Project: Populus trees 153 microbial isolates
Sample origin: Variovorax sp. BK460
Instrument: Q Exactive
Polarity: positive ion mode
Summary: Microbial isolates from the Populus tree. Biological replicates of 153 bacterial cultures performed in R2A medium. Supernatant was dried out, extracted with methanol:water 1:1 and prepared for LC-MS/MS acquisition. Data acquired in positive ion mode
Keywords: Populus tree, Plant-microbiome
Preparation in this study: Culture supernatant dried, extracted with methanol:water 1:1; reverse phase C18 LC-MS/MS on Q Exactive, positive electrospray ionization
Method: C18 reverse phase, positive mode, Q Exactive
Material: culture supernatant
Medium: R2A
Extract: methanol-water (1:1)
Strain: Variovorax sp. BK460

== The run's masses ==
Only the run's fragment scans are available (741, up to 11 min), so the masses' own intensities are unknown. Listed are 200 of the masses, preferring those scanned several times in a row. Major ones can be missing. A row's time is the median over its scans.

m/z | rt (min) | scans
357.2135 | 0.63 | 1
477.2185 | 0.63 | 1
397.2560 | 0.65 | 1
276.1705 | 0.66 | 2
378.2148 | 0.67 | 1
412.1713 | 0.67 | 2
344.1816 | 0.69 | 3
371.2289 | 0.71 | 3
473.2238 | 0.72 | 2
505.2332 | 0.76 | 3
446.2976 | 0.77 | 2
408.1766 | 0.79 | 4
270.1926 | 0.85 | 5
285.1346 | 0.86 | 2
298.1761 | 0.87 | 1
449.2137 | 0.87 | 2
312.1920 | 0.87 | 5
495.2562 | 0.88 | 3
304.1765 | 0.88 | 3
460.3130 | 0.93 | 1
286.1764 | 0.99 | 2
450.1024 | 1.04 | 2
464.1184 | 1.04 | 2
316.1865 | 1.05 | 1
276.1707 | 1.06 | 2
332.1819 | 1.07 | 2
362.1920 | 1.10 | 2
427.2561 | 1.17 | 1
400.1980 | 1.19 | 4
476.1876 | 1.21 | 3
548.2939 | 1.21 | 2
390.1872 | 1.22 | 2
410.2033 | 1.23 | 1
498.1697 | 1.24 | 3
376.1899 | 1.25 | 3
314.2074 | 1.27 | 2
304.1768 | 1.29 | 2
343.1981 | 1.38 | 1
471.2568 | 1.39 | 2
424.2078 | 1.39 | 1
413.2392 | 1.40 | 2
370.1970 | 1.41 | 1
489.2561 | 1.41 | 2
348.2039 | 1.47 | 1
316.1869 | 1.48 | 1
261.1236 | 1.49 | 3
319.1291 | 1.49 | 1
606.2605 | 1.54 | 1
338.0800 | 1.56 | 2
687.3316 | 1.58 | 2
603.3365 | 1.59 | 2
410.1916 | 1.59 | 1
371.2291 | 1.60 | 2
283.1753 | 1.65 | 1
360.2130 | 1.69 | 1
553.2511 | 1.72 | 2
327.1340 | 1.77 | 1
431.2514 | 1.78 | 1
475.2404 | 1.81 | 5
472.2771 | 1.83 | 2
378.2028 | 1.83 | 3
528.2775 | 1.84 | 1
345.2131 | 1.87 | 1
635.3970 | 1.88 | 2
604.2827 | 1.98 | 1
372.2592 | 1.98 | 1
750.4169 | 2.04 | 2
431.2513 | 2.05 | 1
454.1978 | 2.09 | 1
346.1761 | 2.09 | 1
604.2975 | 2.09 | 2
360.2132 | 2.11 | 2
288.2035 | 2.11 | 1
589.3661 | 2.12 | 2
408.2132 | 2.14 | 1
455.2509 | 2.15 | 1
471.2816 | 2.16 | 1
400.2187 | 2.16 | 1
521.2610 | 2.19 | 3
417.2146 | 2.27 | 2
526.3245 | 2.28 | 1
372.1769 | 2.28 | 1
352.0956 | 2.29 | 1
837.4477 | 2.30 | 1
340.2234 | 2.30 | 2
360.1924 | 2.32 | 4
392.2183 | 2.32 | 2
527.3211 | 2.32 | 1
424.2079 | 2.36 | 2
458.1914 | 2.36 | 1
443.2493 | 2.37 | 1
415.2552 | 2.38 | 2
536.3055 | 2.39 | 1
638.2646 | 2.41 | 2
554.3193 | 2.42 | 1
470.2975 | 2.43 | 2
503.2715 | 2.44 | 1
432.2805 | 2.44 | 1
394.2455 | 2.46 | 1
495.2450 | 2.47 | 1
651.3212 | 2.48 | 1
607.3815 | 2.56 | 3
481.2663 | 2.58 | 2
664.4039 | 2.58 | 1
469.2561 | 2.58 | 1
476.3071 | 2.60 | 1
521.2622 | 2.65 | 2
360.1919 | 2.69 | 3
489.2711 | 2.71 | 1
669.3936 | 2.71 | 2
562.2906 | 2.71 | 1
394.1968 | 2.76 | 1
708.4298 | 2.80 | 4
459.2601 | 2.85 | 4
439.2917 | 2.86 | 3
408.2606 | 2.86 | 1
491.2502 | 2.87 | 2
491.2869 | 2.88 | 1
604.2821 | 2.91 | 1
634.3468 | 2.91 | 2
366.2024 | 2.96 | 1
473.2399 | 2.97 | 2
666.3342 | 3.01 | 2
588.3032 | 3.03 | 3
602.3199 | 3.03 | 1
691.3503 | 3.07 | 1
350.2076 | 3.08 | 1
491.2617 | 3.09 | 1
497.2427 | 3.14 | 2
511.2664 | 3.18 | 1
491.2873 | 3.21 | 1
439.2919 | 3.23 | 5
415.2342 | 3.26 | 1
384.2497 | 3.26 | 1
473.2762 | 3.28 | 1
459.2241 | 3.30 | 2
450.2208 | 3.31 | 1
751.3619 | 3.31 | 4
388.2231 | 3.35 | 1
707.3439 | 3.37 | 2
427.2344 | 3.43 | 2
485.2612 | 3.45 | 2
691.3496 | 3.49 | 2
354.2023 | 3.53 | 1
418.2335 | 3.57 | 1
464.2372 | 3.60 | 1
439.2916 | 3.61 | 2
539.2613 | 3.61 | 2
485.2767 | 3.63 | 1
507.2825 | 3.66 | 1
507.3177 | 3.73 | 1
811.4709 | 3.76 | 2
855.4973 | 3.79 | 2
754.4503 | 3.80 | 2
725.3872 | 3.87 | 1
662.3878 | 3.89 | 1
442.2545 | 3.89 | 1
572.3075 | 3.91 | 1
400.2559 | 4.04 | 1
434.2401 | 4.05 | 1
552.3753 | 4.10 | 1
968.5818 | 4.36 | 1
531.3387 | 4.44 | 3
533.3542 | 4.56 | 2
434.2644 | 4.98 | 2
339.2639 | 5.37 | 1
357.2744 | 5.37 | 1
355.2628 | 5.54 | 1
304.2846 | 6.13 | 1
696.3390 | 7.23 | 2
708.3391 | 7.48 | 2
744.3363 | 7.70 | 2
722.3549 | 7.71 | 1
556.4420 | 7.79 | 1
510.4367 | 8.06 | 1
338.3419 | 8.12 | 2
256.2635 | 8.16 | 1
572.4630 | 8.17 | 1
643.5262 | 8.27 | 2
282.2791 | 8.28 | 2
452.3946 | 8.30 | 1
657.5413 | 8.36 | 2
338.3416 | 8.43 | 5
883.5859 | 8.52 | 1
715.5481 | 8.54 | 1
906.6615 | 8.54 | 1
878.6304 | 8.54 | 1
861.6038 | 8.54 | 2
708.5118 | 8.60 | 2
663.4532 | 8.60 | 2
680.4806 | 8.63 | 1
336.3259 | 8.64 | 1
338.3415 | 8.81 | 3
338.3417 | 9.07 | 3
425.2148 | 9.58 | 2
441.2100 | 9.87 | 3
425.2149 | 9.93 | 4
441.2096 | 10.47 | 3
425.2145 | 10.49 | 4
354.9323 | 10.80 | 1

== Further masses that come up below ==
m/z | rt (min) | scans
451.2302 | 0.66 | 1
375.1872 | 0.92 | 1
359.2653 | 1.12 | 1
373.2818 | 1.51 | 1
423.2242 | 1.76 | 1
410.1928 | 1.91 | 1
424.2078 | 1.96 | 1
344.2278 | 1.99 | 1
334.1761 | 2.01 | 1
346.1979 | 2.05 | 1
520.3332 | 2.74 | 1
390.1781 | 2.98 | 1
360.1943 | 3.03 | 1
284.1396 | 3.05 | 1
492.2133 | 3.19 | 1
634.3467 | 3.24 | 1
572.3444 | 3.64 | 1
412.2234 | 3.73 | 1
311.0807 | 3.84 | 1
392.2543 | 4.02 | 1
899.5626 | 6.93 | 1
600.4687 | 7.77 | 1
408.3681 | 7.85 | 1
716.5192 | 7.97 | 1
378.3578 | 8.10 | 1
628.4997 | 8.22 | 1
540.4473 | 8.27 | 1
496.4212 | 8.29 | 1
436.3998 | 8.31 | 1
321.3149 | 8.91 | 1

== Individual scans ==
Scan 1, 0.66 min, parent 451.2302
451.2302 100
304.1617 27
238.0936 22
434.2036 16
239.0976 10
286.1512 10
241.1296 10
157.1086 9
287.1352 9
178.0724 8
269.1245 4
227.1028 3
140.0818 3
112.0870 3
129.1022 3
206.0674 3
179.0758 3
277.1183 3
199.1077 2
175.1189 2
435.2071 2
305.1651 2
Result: Tentatively Arg-Glu-Phe, NC(N)=NCCCC(N)C(=O)NC(CCC(=O)O)C(=O)NC(Cc1ccccc1)C(=O)O or a related isomer (C20H30N6O6, [M+H]+).
Peak formulas, by exact mass:
451.2302 = precursor
434.2036 = C20H28N5O6+ (loss of NH3)
304.1617 = C11H22N5O5+
287.1352 = C11H19N4O5+
286.1512 = C11H20N5O4+
277.1183 = C14H17N2O4+
269.1245 = C11H17N4O4+
241.1296 = C10H17N4O3+
238.0936 = C9H12N5O3+
227.1028 = C10H15N2O4+
206.0674 = C8H8N5O2+
199.1077 = C9H15N2O3+
178.0724 = C7H8N5O+
175.1189 = C6H15N4O2+
157.1086 = C6H13N4O+
140.0818 = C6H10N3O+
112.0870 = C5H10N3+
Possible structures for C20H30N6O6 [M+H]+ (probability):
Arg-Glu-Phe, NC(N)=NCCCC(N)C(=O)NC(CCC(=O)O)C(=O)NC(Cc1ccccc1)C(=O)O: 0.22
not listed: 0.78

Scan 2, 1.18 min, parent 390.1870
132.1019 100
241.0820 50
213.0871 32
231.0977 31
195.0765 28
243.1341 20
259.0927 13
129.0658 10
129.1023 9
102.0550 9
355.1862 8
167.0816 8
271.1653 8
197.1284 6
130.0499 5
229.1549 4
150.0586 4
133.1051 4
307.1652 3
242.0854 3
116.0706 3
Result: Tentatively Glu-Ile-Glu, CCC(C)C(NC(=O)C(N)CCC(=O)O)C(=O)NC(CCC(=O)O)C(=O)O or a related isomer (C16H27N3O8, [M+H]+).
Peak formulas, by exact mass:
271.1653 = C13H23N2O4+
259.0927 = C10H15N2O6+
243.1341 = C11H19N2O4+
241.0820 = C10H13N2O5+
231.0977 = C9H15N2O5+
213.0871 = C9H13N2O4+
197.1284 = C10H17N2O2+
195.0765 = C9H11N2O3+
167.0816 = C8H11N2O2+
132.1019 = C6H14NO2+
130.0499 = C5H8NO3+
129.0658 = C5H9N2O2+
102.0550 = C4H8NO2+

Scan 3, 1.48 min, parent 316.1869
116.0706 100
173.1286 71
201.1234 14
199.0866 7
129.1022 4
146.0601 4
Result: Tentatively Leu-Ser-Pro, CC(C)CC(N)C(=O)NC(CO)C(=O)N1CCCC1C(=O)O or a related isomer (C14H25N3O5, [M+H]+). Likely class: Carboxylic acids and derivatives.
Peak formulas, by exact mass:
201.1234 = C9H17N2O3+
199.0866 = C12H11N2O+
173.1286 = C8H17N2O2+
116.0706 = C5H10NO2+

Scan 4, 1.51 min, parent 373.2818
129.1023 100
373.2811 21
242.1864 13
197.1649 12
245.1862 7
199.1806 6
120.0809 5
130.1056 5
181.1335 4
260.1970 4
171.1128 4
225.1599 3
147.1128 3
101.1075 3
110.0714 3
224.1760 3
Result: Tentatively Leu-Lys-Leu, CC(C)CC(N)C(=O)NC(CCCCN)C(=O)NC(CC(C)C)C(=O)O or a related isomer (C18H36N4O4, [M+H]+).
Peak formulas, by exact mass:
373.2811 = precursor
245.1862 = C12H25N2O3+
242.1864 = C12H24N3O2+
199.1806 = C11H23N2O+
197.1649 = C11H21N2O+
181.1335 = C10H17N2O+

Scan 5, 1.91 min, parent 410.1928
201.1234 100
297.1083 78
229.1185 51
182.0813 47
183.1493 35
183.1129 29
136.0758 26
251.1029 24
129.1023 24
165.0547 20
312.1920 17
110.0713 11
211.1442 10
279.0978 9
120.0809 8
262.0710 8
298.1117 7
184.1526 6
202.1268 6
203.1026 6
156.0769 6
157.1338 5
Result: Tentatively Ile-Asp-Tyr, CCC(C)C(N)C(=O)NC(CC(=O)O)C(=O)NC(Cc1ccc(O)cc1)C(=O)O or a related isomer (C19H27N3O7, [M+H]+). Likely class: Polypeptides.
Peak formulas, by exact mass:
312.1920 = C15H26N3O4+ (loss of C4H2O3)
297.1083 = C13H17N2O6+
279.0978 = C13H15N2O5+
262.0710 = C13H12NO5+
251.1029 = C12H15N2O4+
229.1185 = C10H17N2O4+
211.1442 = C11H19N2O2+
203.1026 = C8H15N2O4+
201.1234 = C9H17N2O3+
183.1493 = C10H19N2O+
183.1129 = C9H15N2O2+
182.0813 = C9H12NO3+
165.0547 = C9H9O3+
157.1338 = C8H17N2O+
156.0769 = C6H10N3O2+
136.0758 = C8H10NO+
110.0713 = C5H8N3+

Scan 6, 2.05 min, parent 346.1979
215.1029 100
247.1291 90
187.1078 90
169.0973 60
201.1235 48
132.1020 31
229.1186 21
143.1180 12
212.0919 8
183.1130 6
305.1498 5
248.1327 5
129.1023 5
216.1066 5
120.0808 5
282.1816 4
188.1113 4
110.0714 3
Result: Tentatively Ile-Asp-Val, CCC(C)C(N)C(=O)NC(CC(=O)O)C(=O)NC(C(=O)O)C(C)C or a related isomer (C15H27N3O6, [M+H]+). Likely class: Polypeptides.
Peak formulas, by exact mass:
247.1291 = C10H19N2O5+ (loss of C5H9NO)
229.1186 = C10H17N2O4+
215.1029 = C9H15N2O4+
212.0919 = C10H14NO4+
201.1235 = C9H17N2O3+
187.1078 = C8H15N2O3+
183.1130 = C9H15N2O2+
169.0973 = C8H13N2O2+
143.1180 = C7H15N2O+
132.1020 = C6H14NO2+

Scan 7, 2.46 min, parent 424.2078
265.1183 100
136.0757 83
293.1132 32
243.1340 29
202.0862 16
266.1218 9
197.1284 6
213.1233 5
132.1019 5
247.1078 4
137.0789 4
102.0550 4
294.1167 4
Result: Tentatively Tyr-Leu-Glu, CC(C)CC(NC(=O)C(N)Cc1ccc(O)cc1)C(=O)NC(CCC(=O)O)C(=O)O or a related isomer (C20H29N3O7, [M+H]+).
Peak formulas, by exact mass:
293.1132 = C14H17N2O5+
265.1183 = C13H17N2O4+
247.1078 = C13H15N2O3+
243.1340 = C11H19N2O4+
213.1233 = C10H17N2O3+
202.0862 = C12H12NO2+
197.1284 = C10H17N2O2+
136.0757 = C8H10NO+
132.1019 = C6H14NO2+

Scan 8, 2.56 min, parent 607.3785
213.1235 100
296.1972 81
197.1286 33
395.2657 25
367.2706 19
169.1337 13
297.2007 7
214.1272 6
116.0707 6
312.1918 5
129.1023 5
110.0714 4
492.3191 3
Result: Tentatively CC(C)C(NC(=O)C1CCCN1)C(=O)NC(C(=O)NC(C(=O)N1CCCC1C(=O)N1CCCC1C(=O)O)C(C)C)C(C)C or a related isomer (C30H50N6O7, [M+H]+). Likely class: Polypeptides.
Peak formulas, by exact mass:
395.2657 = C20H35N4O4+
312.1918 = C15H26N3O4+
296.1972 = C15H26N3O3+
213.1235 = C10H17N2O3+
197.1286 = C10H17N2O2+
169.1337 = C9H17N2O+
116.0707 = C5H10NO2+
110.0714 = C5H8N3+

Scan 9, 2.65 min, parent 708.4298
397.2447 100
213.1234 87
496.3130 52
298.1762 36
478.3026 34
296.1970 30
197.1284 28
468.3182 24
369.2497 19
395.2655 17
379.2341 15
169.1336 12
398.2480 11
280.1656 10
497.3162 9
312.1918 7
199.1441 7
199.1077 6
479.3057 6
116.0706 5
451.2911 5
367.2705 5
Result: [M+H]+ of C34H57N7O9; probably CC(C)C(NC(=O)C(NC(=O)C1CCCN1C(=O)C(N)C(C)O)C(C)C)C(=O)NC(C(=O)N1CCCC1C(=O)N1CCCC1C(=O)O)C(C)C or a near isomer. Likely class: Polypeptides.
Peak formulas, by exact mass:
496.3130 = C24H42N5O6+
312.1918 = C15H26N3O4+
298.1762 = C14H24N3O4+
296.1970 = C15H26N3O3+
280.1656 = C14H22N3O3+
213.1234 = C10H17N2O3+
199.1441 = C10H19N2O2+
199.1077 = C9H15N2O3+
197.1284 = C10H17N2O2+
169.1336 = C9H17N2O+
116.0706 = C5H10NO2+

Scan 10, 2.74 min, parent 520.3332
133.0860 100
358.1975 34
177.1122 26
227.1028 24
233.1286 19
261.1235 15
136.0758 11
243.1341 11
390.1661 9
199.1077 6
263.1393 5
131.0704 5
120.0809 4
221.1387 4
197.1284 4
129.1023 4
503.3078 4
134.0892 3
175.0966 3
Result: [M+NH4]+ of C22H46O12; probably undecaethylene glycol, OCCOCCOCCOCCOCCOCCOCCOCCOCCOCCOCCO or a near isomer. Likely class: Organooxygen compounds.
Peak formulas, by exact mass:
221.1387 = C10H21O5+
177.1122 = C8H17O4+
133.0860 = C6H13O3+
131.0704 = C6H11O3+
Possible structures for C22H46O12 [M+NH4]+ (probability):
undecaethylene glycol, OCCOCCOCCOCCOCCOCCOCCOCCOCCOCCOCCO: 0.39
not listed: 0.61

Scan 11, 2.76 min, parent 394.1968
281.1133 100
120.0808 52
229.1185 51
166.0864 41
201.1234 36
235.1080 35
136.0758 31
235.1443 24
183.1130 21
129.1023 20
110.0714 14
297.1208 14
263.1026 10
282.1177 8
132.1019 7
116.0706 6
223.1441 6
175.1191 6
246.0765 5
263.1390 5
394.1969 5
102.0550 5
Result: Tentatively Leu-Asp-Phe, CC(C)CC(N)C(=O)NC(CC(=O)O)C(=O)NC(Cc1ccccc1)C(=O)O or a related isomer (C19H27N3O6, [M+H]+).
Peak formulas, by exact mass:
394.1969 = precursor
297.1208 = C14H19NO6+•
281.1133 = C13H17N2O5+
263.1390 = C14H19N2O3+
263.1026 = C13H15N2O4+
246.0765 = C13H12NO4+
235.1443 = C13H19N2O2+
235.1080 = C12H15N2O3+
229.1185 = C10H17N2O4+
223.1441 = C12H19N2O2+
201.1234 = C9H17N2O3+
183.1130 = C9H15N2O2+
166.0864 = C9H12NO2+
136.0758 = C8H10NO+
132.1019 = C6H14NO2+
116.0706 = C5H10NO2+
110.0714 = C5H8N3+
102.0550 = C4H8NO2+

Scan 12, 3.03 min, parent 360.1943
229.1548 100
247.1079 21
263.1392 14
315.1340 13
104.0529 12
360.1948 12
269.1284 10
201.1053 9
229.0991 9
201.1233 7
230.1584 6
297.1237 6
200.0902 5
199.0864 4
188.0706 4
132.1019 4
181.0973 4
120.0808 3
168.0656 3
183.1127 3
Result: Tentatively Met-Pro-Ile, CCC(C)C(NC(=O)C1CCCN1C(=O)C(N)CCSC)C(=O)O or a related isomer (C16H29N3O4S, [M+H]+).
Peak formulas, by exact mass:
360.1948 = precursor
263.1392 = C14H19N2O3+
229.1548 = C11H21N2O3+
201.1233 = C9H17N2O3+
201.1053 = C9H17N2OS+
104.0529 = C4H10NS+

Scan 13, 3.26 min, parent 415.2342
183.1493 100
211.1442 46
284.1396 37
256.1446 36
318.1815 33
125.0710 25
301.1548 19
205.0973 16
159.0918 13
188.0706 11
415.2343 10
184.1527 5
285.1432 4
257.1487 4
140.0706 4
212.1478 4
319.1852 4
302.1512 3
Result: Tentatively CCC(C)C(NC(=O)C(Cc1c[nH]c2ccccc12)NC(=O)C1CCCN1)C(=O)O or a related isomer (C22H30N4O4, [M+H]+). Likely class: Carboxylic acids and derivatives.
Peak formulas, by exact mass:
415.2343 = precursor
318.1815 = C17H24N3O3+ (loss of C5H7NO)
301.1548 = C17H21N2O3+
284.1396 = C16H18N3O2+
256.1446 = C15H18N3O+
211.1442 = C11H19N2O2+
205.0973 = C11H13N2O2+
188.0706 = C11H10NO2+
183.1493 = C10H19N2O+
159.0918 = C10H11N2+
125.0710 = C6H9N2O+

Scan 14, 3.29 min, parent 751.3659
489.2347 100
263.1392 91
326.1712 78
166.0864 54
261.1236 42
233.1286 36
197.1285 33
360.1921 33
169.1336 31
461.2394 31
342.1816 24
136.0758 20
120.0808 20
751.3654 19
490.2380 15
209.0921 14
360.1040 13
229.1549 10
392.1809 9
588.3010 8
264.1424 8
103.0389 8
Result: [M+H]+ of C38H50N6O10; probably CC(C)C(NC(=O)C1CCCN1C(=O)C(N)Cc1ccc(O)cc1)C(=O)NC(CCC(=O)O)C(=O)N1CCCC1C(=O)NC(Cc1ccccc1)C(=O)O or a near isomer. Likely class: Carboxylic acids and derivatives.
Peak formulas, by exact mass:
751.3654 = precursor
588.3010 = C29H42N5O8+
489.2347 = C24H33N4O7+
392.1809 = C19H26N3O6+
360.1921 = C19H26N3O4+
360.1040 = C13H18N3O9+
342.1816 = C19H24N3O3+
326.1712 = C15H24N3O5+
263.1392 = C14H19N2O3+
261.1236 = C14H17N2O3+
233.1286 = C13H17N2O2+
229.1549 = C11H21N2O3+
209.0921 = C10H13N2O3+
197.1285 = C10H17N2O2+
169.1336 = C9H17N2O+
166.0864 = C9H12NO2+
136.0758 = C8H10NO+
103.0389 = C4H7O3+

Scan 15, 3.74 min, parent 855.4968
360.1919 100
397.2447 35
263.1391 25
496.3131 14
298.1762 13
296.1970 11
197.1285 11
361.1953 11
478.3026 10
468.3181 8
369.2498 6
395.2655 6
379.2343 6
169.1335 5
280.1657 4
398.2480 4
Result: Tentatively CC(C)C(NC(=O)C(NC(=O)C1CCCN1C(=O)C(N)C(C)O)C(C)C)C(=O)NC(C(=O)N1CCCC1C(=O)N1CCCC1C(=O)NC(Cc1ccccc1)C(=O)O)C(C)C or a related isomer (C43H66N8O10, [M+H]+). Likely class: Polypeptides.
Peak formulas, by exact mass:
298.1762 = C14H24N3O4+
296.1970 = C15H26N3O3+
263.1391 = C14H19N2O3+
197.1285 = C10H17N2O2+
169.1335 = C9H17N2O+

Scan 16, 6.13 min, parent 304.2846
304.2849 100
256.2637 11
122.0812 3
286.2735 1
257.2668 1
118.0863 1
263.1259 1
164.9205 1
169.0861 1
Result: Tentatively N,N-bis(2-hydroxyethyl)tridecan-1-amine oxide, CCCCCCCCCCCCC[N+]([O-])(CCO)CCO or a related isomer (C17H37NO3, [M+H]+). Likely class: Organonitrogen compounds.
Peak formulas, by exact mass:
304.2849 = precursor
286.2735 = C17H36NO2+ (loss of H2O)
256.2637 = C16H34NO+ (loss of CH4O2)
122.0812 = C4H12NO3+
118.0863 = C5H12NO2+

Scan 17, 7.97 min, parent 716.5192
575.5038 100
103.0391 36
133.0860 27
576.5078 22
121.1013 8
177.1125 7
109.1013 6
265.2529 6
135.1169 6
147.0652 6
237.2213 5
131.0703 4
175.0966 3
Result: [M+H]+ of PE 34:2, C39H74NO8P (rule-based lipid annotation).
Peak formulas, by exact mass:
575.5038 = C37H67O4+
265.2529 = C18H33O+
237.2213 = C16H29O+
147.0652 = C6H11O4+
135.1169 = C10H15+
131.0703 = C6H11O3+
121.1013 = C9H13+
109.1013 = C8H13+
103.0391 = C4H7O3+

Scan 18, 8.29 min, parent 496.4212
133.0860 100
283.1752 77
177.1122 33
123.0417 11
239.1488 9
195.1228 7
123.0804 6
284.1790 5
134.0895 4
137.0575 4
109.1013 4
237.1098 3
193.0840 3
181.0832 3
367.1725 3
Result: Tentatively 3,6,9,12,15,18-Hexaoxadotriacontan-1-ol, CCCCCCCCCCCCCCOCCOCCOCCOCCOCCOCCO or a related isomer (C26H54O7, [M+NH4]+). Likely class: Organooxygen compounds.
Peak formulas, by exact mass:
283.1752 = C12H27O7+
239.1488 = C10H23O6+
195.1228 = C8H19O5+
123.0804 = C8H11O+
Possible structures for C26H54O7 [M+NH4]+ (probability):
3,6,9,12,15,18-Hexaoxadotriacontan-1-ol, CCCCCCCCCCCCCCOCCOCCOCCOCCOCCOCCO: 0.43
CCCCCCCCCCCCC(C)OCCOCCOCCOCCOCCOCCO (in silico): 0.07
not listed: 0.50

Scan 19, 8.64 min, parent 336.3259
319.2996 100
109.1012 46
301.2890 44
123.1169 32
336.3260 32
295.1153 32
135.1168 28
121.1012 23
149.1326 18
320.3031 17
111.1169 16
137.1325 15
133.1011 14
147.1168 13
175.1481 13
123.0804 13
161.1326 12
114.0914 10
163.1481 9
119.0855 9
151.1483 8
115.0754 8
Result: A weak lead: FA 22:2 amide, C22H41NO, [M+H]+.
Peak formulas, by exact mass:
336.3260 = precursor
319.2996 = C22H39O+ (loss of NH3)
301.2890 = C22H37+ (loss of H2O + NH3)
175.1481 = C13H19+
163.1481 = C12H19+
161.1326 = C12H17+
151.1483 = C11H19+
149.1326 = C11H17+
147.1168 = C11H15+
137.1325 = C10H17+
135.1168 = C10H15+
133.1011 = C10H13+
123.1169 = C9H15+
123.0804 = C8H11O+
121.1012 = C9H13+
119.0855 = C9H11+
114.0914 = C6H12NO+
111.1169 = C8H15+
109.1012 = C8H13+

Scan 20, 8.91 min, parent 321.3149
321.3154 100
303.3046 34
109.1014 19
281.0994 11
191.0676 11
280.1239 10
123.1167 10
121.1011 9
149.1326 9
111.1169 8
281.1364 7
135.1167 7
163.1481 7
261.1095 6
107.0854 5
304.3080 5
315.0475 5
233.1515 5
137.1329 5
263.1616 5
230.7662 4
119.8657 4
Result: A weak lead: FA 22:1, C22H42O2, [M+H-H2O]+.
Peak formulas, by exact mass:
321.3154 = precursor
303.3046 = C22H39+ (loss of H2O)
163.1481 = C12H19+
149.1326 = C11H17+
137.1329 = C10H17+
135.1167 = C10H15+
123.1167 = C9H15+
121.1011 = C9H13+
111.1169 = C8H15+
109.1014 = C8H13+
107.0854 = C8H11+

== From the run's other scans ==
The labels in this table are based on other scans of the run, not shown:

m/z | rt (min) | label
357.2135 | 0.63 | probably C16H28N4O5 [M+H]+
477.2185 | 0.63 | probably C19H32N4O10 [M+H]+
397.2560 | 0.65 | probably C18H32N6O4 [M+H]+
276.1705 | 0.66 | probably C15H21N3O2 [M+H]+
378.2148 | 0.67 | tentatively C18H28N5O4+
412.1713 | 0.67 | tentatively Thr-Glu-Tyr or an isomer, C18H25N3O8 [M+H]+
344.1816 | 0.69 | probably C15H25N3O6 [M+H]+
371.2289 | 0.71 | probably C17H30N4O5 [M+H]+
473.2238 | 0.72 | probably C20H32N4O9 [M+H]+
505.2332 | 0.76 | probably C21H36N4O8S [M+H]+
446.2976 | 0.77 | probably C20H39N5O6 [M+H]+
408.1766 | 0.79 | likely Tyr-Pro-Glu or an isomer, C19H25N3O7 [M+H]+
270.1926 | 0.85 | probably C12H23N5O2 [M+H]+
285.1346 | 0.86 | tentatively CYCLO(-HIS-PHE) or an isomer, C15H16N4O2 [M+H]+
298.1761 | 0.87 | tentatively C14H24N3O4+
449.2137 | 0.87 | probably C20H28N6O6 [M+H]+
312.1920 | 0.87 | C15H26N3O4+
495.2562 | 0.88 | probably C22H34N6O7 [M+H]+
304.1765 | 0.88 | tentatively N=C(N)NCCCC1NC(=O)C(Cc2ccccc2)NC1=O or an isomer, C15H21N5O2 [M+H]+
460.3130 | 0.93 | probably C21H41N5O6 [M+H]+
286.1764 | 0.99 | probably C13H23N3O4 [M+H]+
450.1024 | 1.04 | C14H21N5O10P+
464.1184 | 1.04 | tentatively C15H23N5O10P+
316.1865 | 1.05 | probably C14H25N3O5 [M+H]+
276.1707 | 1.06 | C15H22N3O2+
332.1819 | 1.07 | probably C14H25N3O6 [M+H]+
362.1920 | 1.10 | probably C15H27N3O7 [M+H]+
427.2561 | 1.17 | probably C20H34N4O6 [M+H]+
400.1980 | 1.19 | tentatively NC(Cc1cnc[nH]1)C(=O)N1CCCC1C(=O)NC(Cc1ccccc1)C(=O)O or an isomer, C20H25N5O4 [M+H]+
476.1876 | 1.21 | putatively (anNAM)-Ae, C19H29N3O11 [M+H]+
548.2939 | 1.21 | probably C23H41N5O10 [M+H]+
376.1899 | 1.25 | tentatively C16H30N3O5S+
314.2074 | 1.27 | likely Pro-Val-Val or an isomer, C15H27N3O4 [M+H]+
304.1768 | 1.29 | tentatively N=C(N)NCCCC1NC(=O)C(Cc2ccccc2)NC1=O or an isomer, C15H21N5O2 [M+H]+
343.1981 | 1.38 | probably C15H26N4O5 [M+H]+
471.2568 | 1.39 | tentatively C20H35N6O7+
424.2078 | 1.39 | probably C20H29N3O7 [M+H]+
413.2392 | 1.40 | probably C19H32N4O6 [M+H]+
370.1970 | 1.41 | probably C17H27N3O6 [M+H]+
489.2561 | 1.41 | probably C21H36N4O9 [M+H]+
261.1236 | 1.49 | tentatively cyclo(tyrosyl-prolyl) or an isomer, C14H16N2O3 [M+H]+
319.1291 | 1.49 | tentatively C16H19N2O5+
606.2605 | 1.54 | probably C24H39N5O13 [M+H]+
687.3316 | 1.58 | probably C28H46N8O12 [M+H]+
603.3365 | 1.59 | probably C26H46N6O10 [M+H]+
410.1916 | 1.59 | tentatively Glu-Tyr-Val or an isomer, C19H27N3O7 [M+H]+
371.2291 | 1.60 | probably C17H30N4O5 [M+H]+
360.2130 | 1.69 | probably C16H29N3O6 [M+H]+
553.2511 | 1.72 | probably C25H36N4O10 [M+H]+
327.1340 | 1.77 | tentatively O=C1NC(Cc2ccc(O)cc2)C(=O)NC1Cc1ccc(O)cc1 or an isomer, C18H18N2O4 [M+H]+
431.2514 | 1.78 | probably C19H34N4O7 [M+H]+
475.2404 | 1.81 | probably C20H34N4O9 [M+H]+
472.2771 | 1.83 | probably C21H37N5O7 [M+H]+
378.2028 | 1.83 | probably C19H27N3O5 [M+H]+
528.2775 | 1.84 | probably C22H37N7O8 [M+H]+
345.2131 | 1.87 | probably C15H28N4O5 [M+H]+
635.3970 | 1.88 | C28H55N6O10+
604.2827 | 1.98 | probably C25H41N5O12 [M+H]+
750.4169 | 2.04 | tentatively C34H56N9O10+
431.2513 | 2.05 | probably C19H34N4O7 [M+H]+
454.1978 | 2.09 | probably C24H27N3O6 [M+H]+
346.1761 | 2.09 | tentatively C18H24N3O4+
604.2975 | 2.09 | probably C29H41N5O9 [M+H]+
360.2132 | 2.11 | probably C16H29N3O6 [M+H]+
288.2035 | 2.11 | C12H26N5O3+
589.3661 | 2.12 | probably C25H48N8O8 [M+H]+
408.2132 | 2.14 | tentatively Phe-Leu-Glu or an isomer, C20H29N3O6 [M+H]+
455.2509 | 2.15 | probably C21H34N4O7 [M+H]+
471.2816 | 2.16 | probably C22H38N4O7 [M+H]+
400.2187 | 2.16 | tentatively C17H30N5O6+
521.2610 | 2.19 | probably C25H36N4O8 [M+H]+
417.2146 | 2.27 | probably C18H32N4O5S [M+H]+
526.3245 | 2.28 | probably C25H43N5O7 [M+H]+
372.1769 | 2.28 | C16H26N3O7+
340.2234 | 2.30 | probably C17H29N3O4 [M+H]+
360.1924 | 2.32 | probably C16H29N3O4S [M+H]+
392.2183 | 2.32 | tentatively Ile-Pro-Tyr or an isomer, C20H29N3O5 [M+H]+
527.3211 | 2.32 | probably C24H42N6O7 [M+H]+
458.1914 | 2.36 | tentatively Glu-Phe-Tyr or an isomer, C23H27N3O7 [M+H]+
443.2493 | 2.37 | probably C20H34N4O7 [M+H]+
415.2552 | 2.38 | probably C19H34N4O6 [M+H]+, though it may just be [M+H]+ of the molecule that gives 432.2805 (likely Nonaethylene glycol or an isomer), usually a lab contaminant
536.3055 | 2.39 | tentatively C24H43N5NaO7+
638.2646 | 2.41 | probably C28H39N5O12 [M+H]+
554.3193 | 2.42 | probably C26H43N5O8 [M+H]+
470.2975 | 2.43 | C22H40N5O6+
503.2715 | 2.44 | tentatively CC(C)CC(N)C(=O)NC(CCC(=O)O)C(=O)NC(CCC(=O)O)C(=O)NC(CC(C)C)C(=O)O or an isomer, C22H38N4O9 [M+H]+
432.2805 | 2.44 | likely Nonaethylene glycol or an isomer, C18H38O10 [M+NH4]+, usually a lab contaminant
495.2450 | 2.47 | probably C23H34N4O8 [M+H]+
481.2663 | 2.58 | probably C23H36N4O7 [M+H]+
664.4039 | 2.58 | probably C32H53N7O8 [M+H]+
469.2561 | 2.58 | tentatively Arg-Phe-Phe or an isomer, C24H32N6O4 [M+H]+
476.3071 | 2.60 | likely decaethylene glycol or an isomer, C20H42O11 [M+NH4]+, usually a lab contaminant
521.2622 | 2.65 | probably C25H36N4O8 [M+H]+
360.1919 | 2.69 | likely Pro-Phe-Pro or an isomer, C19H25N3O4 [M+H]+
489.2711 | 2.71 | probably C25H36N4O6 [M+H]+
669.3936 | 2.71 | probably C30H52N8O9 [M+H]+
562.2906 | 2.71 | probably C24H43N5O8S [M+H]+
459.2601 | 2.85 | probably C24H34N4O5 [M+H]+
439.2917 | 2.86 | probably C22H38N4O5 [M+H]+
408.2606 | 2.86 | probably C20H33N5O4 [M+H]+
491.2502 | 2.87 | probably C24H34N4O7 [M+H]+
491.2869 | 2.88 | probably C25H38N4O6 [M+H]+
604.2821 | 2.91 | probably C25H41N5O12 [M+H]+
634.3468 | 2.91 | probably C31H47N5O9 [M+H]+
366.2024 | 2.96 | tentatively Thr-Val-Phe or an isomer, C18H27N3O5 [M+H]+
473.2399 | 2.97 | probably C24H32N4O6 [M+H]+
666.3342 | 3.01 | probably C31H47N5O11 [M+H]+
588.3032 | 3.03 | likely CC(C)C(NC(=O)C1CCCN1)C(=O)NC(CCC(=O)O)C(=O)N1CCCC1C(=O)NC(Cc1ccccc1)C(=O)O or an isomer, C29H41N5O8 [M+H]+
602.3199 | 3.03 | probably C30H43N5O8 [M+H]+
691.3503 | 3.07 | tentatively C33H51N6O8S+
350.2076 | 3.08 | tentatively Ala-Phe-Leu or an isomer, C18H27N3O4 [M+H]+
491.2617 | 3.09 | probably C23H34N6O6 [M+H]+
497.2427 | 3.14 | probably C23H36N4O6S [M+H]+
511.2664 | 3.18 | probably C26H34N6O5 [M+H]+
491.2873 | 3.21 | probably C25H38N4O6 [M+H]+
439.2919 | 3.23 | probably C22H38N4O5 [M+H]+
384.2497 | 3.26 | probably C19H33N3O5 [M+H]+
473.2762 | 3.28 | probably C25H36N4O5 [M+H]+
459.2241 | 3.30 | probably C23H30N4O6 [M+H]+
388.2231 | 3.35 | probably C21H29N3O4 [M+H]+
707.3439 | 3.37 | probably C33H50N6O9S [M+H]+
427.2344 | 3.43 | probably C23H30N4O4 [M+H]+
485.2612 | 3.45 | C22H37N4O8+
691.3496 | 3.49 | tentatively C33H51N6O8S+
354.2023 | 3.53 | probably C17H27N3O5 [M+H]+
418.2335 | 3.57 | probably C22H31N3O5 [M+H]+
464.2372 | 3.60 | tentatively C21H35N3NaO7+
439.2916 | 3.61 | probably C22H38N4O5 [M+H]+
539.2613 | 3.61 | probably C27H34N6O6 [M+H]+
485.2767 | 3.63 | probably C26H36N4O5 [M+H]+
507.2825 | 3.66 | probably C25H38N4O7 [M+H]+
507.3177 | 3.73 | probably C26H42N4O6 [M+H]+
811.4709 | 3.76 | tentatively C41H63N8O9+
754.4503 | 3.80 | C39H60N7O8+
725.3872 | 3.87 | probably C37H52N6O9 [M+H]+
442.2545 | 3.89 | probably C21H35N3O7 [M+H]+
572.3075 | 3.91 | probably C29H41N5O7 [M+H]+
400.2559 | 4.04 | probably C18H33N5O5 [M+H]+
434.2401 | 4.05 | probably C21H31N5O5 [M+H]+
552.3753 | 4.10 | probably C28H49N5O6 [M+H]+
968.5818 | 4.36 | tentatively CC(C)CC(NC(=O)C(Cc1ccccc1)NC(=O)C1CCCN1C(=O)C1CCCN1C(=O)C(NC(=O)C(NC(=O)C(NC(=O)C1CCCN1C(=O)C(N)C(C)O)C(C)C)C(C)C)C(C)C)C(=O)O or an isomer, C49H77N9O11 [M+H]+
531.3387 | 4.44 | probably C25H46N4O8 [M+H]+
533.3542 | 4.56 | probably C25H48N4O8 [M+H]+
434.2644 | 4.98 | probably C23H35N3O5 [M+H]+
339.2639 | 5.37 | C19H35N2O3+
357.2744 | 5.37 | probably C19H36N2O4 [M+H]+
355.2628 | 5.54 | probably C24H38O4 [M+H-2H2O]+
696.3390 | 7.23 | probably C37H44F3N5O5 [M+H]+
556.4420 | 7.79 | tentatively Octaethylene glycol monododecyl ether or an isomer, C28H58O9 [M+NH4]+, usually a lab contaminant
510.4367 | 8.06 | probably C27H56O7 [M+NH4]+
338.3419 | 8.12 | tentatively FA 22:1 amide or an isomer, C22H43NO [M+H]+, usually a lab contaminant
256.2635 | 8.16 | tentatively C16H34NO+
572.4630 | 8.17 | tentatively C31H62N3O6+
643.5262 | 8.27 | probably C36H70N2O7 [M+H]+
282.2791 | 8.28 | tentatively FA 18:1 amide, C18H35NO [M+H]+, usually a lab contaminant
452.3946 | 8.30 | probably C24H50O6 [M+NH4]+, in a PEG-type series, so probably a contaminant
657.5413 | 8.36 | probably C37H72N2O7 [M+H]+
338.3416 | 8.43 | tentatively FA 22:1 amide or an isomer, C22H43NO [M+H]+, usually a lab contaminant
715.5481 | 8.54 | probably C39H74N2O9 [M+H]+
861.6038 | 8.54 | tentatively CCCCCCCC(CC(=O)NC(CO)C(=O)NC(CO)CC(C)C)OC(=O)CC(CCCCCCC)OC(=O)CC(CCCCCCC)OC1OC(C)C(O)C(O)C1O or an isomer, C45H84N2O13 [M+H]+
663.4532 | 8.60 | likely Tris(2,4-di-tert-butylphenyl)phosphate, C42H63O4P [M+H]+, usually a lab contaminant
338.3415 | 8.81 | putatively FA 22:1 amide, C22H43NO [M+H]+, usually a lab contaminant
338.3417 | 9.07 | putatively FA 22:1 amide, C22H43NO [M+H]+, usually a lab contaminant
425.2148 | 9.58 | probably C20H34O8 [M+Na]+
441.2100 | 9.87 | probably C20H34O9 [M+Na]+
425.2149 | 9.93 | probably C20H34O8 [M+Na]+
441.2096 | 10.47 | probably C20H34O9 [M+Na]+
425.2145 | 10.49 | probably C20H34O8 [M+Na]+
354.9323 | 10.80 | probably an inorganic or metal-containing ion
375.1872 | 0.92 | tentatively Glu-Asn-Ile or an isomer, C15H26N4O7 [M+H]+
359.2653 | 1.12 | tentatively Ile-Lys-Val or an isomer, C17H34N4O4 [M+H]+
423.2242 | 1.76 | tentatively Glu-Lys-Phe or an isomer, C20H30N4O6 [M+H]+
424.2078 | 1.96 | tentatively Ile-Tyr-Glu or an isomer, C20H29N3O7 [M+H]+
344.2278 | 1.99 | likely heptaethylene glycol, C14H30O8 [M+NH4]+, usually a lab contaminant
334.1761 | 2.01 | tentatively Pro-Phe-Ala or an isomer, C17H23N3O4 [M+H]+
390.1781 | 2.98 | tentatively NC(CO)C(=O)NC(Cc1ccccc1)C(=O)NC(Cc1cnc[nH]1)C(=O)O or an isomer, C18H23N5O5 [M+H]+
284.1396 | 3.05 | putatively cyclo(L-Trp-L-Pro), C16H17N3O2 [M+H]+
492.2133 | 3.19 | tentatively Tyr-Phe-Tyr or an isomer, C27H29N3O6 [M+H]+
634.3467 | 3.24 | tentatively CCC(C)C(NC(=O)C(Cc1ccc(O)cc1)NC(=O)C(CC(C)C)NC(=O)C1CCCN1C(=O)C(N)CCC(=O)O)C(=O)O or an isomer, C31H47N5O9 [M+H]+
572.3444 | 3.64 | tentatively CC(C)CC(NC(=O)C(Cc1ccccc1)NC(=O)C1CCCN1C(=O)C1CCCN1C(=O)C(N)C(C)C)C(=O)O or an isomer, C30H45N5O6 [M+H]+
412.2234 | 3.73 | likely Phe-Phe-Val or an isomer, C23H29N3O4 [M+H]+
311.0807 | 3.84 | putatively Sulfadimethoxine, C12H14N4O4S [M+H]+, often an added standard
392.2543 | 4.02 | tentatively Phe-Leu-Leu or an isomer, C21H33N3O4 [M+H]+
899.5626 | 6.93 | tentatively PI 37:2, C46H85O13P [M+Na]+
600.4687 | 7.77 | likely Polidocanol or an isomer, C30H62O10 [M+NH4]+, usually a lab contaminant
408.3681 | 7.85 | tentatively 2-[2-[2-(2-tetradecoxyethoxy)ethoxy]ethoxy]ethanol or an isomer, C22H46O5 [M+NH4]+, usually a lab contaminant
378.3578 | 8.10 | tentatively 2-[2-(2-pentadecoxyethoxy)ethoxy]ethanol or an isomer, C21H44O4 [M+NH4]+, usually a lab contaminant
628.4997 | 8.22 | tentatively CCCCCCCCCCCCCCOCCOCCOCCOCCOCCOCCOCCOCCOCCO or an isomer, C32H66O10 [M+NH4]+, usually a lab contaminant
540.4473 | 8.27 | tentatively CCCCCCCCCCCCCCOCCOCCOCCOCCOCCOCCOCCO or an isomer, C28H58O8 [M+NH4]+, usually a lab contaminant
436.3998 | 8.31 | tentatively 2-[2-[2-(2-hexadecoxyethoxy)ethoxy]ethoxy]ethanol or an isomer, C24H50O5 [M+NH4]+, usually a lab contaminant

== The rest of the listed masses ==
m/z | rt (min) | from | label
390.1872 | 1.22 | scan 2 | tentatively Glu-Ile-Glu or an isomer, C16H27N3O8 [M+H]+
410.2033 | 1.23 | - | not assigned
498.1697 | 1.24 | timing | probably [M+Na]+ of the molecule that gives 476.1876 (putatively (anNAM)-Ae)
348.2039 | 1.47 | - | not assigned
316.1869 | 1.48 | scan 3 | tentatively Leu-Ser-Pro or an isomer, C14H25N3O5 [M+H]+
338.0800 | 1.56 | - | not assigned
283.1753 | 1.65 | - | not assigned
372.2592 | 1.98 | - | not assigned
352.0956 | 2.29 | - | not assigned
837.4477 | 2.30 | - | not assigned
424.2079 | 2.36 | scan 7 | tentatively Tyr-Leu-Glu or an isomer, C20H29N3O7 [M+H]+
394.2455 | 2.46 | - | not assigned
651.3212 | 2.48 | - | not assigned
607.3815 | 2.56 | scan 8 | tentatively CC(C)C(NC(=O)C1CCCN1)C(=O)NC(C(=O)NC(C(=O)N1CCCC1C(=O)N1CCCC1C(=O)O)C(C)C)C(C)C or an isomer, C30H50N6O7 [M+H]+
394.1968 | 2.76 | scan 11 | tentatively Leu-Asp-Phe or an isomer, C19H27N3O6 [M+H]+
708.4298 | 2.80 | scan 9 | likely CC(C)C(NC(=O)C(NC(=O)C1CCCN1C(=O)C(N)C(C)O)C(C)C)C(=O)NC(C(=O)N1CCCC1C(=O)N1CCCC1C(=O)O)C(C)C or an isomer, C34H57N7O9 [M+H]+
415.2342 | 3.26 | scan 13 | tentatively CCC(C)C(NC(=O)C(Cc1c[nH]c2ccccc12)NC(=O)C1CCCN1)C(=O)O or an isomer, C22H30N4O4 [M+H]+
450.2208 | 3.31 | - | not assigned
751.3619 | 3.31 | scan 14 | likely CC(C)C(NC(=O)C1CCCN1C(=O)C(N)Cc1ccc(O)cc1)C(=O)NC(CCC(=O)O)C(=O)N1CCCC1C(=O)NC(Cc1ccccc1)C(=O)O or an isomer, C38H50N6O10 [M+H]+
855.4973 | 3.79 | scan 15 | tentatively CC(C)C(NC(=O)C(NC(=O)C1CCCN1C(=O)C(N)C(C)O)C(C)C)C(=O)NC(C(=O)N1CCCC1C(=O)N1CCCC1C(=O)NC(Cc1ccccc1)C(=O)O)C(C)C or an isomer, C43H66N8O10 [M+H]+
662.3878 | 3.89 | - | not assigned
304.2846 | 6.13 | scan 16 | tentatively N,N-bis(2-hydroxyethyl)tridecan-1-amine oxide or an isomer, C17H37NO3 [M+H]+, usually a lab contaminant
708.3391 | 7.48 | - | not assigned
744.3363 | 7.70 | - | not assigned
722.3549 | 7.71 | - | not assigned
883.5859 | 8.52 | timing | probably [M+Na]+ of the molecule that gives 861.6038 (C45H84N2O13)
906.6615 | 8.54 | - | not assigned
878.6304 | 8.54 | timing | probably [M+NH4]+ of the molecule that gives 861.6038 (C45H84N2O13)
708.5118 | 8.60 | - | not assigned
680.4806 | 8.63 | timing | probably [M+NH4]+ of the molecule that gives 663.4532 (likely Tris(2,4-di-tert-butylphenyl)phosphate), usually a lab contaminant
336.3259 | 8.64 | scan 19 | tentatively FA 22:2 amide, C22H41NO [M+H]+, usually a lab contaminant
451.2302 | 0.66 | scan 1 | tentatively Arg-Glu-Phe or an isomer, C20H30N6O6 [M+H]+
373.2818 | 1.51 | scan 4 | tentatively Leu-Lys-Leu or an isomer, C18H36N4O4 [M+H]+
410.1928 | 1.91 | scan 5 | tentatively Ile-Asp-Tyr or an isomer, C19H27N3O7 [M+H]+
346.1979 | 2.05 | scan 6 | tentatively Ile-Asp-Val or an isomer, C15H27N3O6 [M+H]+
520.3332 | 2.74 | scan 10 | likely undecaethylene glycol or an isomer, C22H46O12 [M+NH4]+, usually a lab contaminant
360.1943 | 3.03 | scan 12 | tentatively Met-Pro-Ile or an isomer, C16H29N3O4S [M+H]+
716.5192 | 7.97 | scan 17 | PE 34:2, C39H74NO8P [M+H]+
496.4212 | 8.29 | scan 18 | tentatively 3,6,9,12,15,18-Hexaoxadotriacontan-1-ol or an isomer, C26H54O7 [M+NH4]+, usually a lab contaminant
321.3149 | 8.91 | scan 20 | tentatively FA 22:1, C22H42O2 [M+H-H2O]+

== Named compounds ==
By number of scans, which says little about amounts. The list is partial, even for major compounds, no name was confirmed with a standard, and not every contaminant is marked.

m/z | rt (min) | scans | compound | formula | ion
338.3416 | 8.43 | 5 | tentatively FA 22:1 amide or an isomer, usually a lab contaminant | C22H43NO | [M+H]+
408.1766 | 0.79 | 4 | likely Tyr-Pro-Glu or an isomer | C19H25N3O7 | [M+H]+
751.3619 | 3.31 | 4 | likely CC(C)C(NC(=O)C1CCCN1C(=O)C(N)Cc1ccc(O)cc1)C(=O)NC(CCC(=O)O)C(=O)N1CCCC1C(=O)NC(Cc1ccccc1)C(=O)O or an isomer | C38H50N6O10 | [M+H]+
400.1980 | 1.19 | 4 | tentatively NC(Cc1cnc[nH]1)C(=O)N1CCCC1C(=O)NC(Cc1ccccc1)C(=O)O or an isomer | C20H25N5O4 | [M+H]+
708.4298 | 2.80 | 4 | likely CC(C)C(NC(=O)C(NC(=O)C1CCCN1C(=O)C(N)C(C)O)C(C)C)C(=O)NC(C(=O)N1CCCC1C(=O)N1CCCC1C(=O)O)C(C)C or an isomer | C34H57N7O9 | [M+H]+
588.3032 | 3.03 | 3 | likely CC(C)C(NC(=O)C1CCCN1)C(=O)NC(CCC(=O)O)C(=O)N1CCCC1C(=O)NC(Cc1ccccc1)C(=O)O or an isomer | C29H41N5O8 | [M+H]+
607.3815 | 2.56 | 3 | tentatively CC(C)C(NC(=O)C1CCCN1)C(=O)NC(C(=O)NC(C(=O)N1CCCC1C(=O)N1CCCC1C(=O)O)C(C)C)C(C)C or an isomer | C30H50N6O7 | [M+H]+
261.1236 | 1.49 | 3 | tentatively cyclo(tyrosyl-prolyl) or an isomer | C14H16N2O3 | [M+H]+
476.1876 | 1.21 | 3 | putatively (anNAM)-Ae | C19H29N3O11 | [M+H]+
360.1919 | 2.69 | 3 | likely Pro-Phe-Pro or an isomer | C19H25N3O4 | [M+H]+
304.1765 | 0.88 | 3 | tentatively N=C(N)NCCCC1NC(=O)C(Cc2ccccc2)NC1=O or an isomer | C15H21N5O2 | [M+H]+
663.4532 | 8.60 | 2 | likely Tris(2,4-di-tert-butylphenyl)phosphate, usually a lab contaminant | C42H63O4P | [M+H]+
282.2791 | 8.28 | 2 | tentatively FA 18:1 amide, usually a lab contaminant | C18H35NO | [M+H]+
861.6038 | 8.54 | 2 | tentatively CCCCCCCC(CC(=O)NC(CO)C(=O)NC(CO)CC(C)C)OC(=O)CC(CCCCCCC)OC(=O)CC(CCCCCCC)OC1OC(C)C(O)C(O)C1O or an isomer | C45H84N2O13 | [M+H]+
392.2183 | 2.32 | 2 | tentatively Ile-Pro-Tyr or an isomer | C20H29N3O5 | [M+H]+
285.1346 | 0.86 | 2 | tentatively CYCLO(-HIS-PHE) or an isomer | C15H16N4O2 | [M+H]+
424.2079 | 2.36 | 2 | tentatively Tyr-Leu-Glu or an isomer | C20H29N3O7 | [M+H]+
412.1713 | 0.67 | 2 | tentatively Thr-Glu-Tyr or an isomer | C18H25N3O8 | [M+H]+
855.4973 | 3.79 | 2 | tentatively CC(C)C(NC(=O)C(NC(=O)C1CCCN1C(=O)C(N)C(C)O)C(C)C)C(=O)NC(C(=O)N1CCCC1C(=O)N1CCCC1C(=O)NC(Cc1ccccc1)C(=O)O)C(C)C or an isomer | C43H66N8O10 | [M+H]+
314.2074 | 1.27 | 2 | likely Pro-Val-Val or an isomer | C15H27N3O4 | [M+H]+
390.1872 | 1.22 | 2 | tentatively Glu-Ile-Glu or an isomer | C16H27N3O8 | [M+H]+
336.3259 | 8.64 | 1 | tentatively FA 22:2 amide, usually a lab contaminant | C22H41NO | [M+H]+
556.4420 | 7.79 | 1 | tentatively Octaethylene glycol monododecyl ether or an isomer, usually a lab contaminant | C28H58O9 | [M+NH4]+
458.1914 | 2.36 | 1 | tentatively Glu-Phe-Tyr or an isomer | C23H27N3O7 | [M+H]+
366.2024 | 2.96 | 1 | tentatively Thr-Val-Phe or an isomer | C18H27N3O5 | [M+H]+
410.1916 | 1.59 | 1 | tentatively Glu-Tyr-Val or an isomer | C19H27N3O7 | [M+H]+
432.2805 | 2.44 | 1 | likely Nonaethylene glycol or an isomer, usually a lab contaminant | C18H38O10 | [M+NH4]+
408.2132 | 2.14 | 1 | tentatively Phe-Leu-Glu or an isomer | C20H29N3O6 | [M+H]+
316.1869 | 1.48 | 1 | tentatively Leu-Ser-Pro or an isomer | C14H25N3O5 | [M+H]+
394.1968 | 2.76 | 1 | tentatively Leu-Asp-Phe or an isomer | C19H27N3O6 | [M+H]+
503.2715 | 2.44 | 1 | tentatively CC(C)CC(N)C(=O)NC(CCC(=O)O)C(=O)NC(CCC(=O)O)C(=O)NC(CC(C)C)C(=O)O or an isomer | C22H38N4O9 | [M+H]+
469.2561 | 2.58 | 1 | tentatively Arg-Phe-Phe or an isomer | C24H32N6O4 | [M+H]+
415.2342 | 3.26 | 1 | tentatively CCC(C)C(NC(=O)C(Cc1c[nH]c2ccccc12)NC(=O)C1CCCN1)C(=O)O or an isomer | C22H30N4O4 | [M+H]+
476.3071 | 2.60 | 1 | likely decaethylene glycol or an isomer, usually a lab contaminant | C20H42O11 | [M+NH4]+
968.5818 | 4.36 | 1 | tentatively CC(C)CC(NC(=O)C(Cc1ccccc1)NC(=O)C1CCCN1C(=O)C1CCCN1C(=O)C(NC(=O)C(NC(=O)C(NC(=O)C1CCCN1C(=O)C(N)C(C)O)C(C)C)C(C)C)C(C)C)C(=O)O or an isomer | C49H77N9O11 | [M+H]+
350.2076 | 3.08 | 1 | tentatively Ala-Phe-Leu or an isomer | C18H27N3O4 | [M+H]+
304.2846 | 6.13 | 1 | tentatively N,N-bis(2-hydroxyethyl)tridecan-1-amine oxide or an isomer, usually a lab contaminant | C17H37NO3 | [M+H]+
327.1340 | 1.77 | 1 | tentatively O=C1NC(Cc2ccc(O)cc2)C(=O)NC1Cc1ccc(O)cc1 or an isomer | C18H18N2O4 | [M+H]+
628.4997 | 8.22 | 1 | tentatively CCCCCCCCCCCCCCOCCOCCOCCOCCOCCOCCOCCOCCOCCO or an isomer, usually a lab contaminant | C32H66O10 | [M+NH4]+
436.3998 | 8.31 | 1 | tentatively 2-[2-[2-(2-hexadecoxyethoxy)ethoxy]ethoxy]ethanol or an isomer, usually a lab contaminant | C24H50O5 | [M+NH4]+
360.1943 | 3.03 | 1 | tentatively Met-Pro-Ile or an isomer | C16H29N3O4S | [M+H]+
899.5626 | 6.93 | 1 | tentatively PI 37:2 | C46H85O13P | [M+Na]+
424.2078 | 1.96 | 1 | tentatively Ile-Tyr-Glu or an isomer | C20H29N3O7 | [M+H]+
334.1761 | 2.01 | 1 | tentatively Pro-Phe-Ala or an isomer | C17H23N3O4 | [M+H]+
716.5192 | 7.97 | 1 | PE 34:2 | C39H74NO8P | [M+H]+
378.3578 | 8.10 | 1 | tentatively 2-[2-(2-pentadecoxyethoxy)ethoxy]ethanol or an isomer, usually a lab contaminant | C21H44O4 | [M+NH4]+
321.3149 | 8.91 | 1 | tentatively FA 22:1 | C22H42O2 | [M+H-H2O]+
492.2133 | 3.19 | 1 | tentatively Tyr-Phe-Tyr or an isomer | C27H29N3O6 | [M+H]+
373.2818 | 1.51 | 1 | tentatively Leu-Lys-Leu or an isomer | C18H36N4O4 | [M+H]+
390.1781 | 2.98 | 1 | tentatively NC(CO)C(=O)NC(Cc1ccccc1)C(=O)NC(Cc1cnc[nH]1)C(=O)O or an isomer | C18H23N5O5 | [M+H]+
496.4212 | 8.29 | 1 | tentatively 3,6,9,12,15,18-Hexaoxadotriacontan-1-ol or an isomer, usually a lab contaminant | C26H54O7 | [M+NH4]+
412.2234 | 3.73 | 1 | likely Phe-Phe-Val or an isomer | C23H29N3O4 | [M+H]+
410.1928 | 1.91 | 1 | tentatively Ile-Asp-Tyr or an isomer | C19H27N3O7 | [M+H]+
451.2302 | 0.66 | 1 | tentatively Arg-Glu-Phe or an isomer | C20H30N6O6 | [M+H]+
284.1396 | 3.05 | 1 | putatively cyclo(L-Trp-L-Pro) | C16H17N3O2 | [M+H]+
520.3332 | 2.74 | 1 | likely undecaethylene glycol or an isomer, usually a lab contaminant | C22H46O12 | [M+NH4]+
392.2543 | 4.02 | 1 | tentatively Phe-Leu-Leu or an isomer | C21H33N3O4 | [M+H]+
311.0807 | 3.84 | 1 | putatively Sulfadimethoxine, often an added standard | C12H14N4O4S | [M+H]+
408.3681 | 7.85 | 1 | tentatively 2-[2-[2-(2-tetradecoxyethoxy)ethoxy]ethoxy]ethanol or an isomer, usually a lab contaminant | C22H46O5 | [M+NH4]+
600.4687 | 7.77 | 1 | likely Polidocanol or an isomer, usually a lab contaminant | C30H62O10 | [M+NH4]+
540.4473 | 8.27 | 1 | tentatively CCCCCCCCCCCCCCOCCOCCOCCOCCOCCOCCOCCO or an isomer, usually a lab contaminant | C28H58O8 | [M+NH4]+
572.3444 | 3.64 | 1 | tentatively CC(C)CC(NC(=O)C(Cc1ccccc1)NC(=O)C1CCCN1C(=O)C1CCCN1C(=O)C(N)C(C)C)C(=O)O or an isomer | C30H45N5O6 | [M+H]+
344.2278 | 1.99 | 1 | likely heptaethylene glycol, usually a lab contaminant | C14H30O8 | [M+NH4]+
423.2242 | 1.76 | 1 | tentatively Glu-Lys-Phe or an isomer | C20H30N4O6 | [M+H]+
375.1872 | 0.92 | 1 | tentatively Glu-Asn-Ile or an isomer | C15H26N4O7 | [M+H]+
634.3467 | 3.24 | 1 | tentatively CCC(C)C(NC(=O)C(Cc1ccc(O)cc1)NC(=O)C(CC(C)C)NC(=O)C1CCCN1C(=O)C(N)CCC(=O)O)C(=O)O or an isomer | C31H47N5O9 | [M+H]+
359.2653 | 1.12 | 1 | tentatively Ile-Lys-Val or an isomer | C17H34N4O4 | [M+H]+
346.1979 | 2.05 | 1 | tentatively Ile-Asp-Val or an isomer | C15H27N3O6 | [M+H]+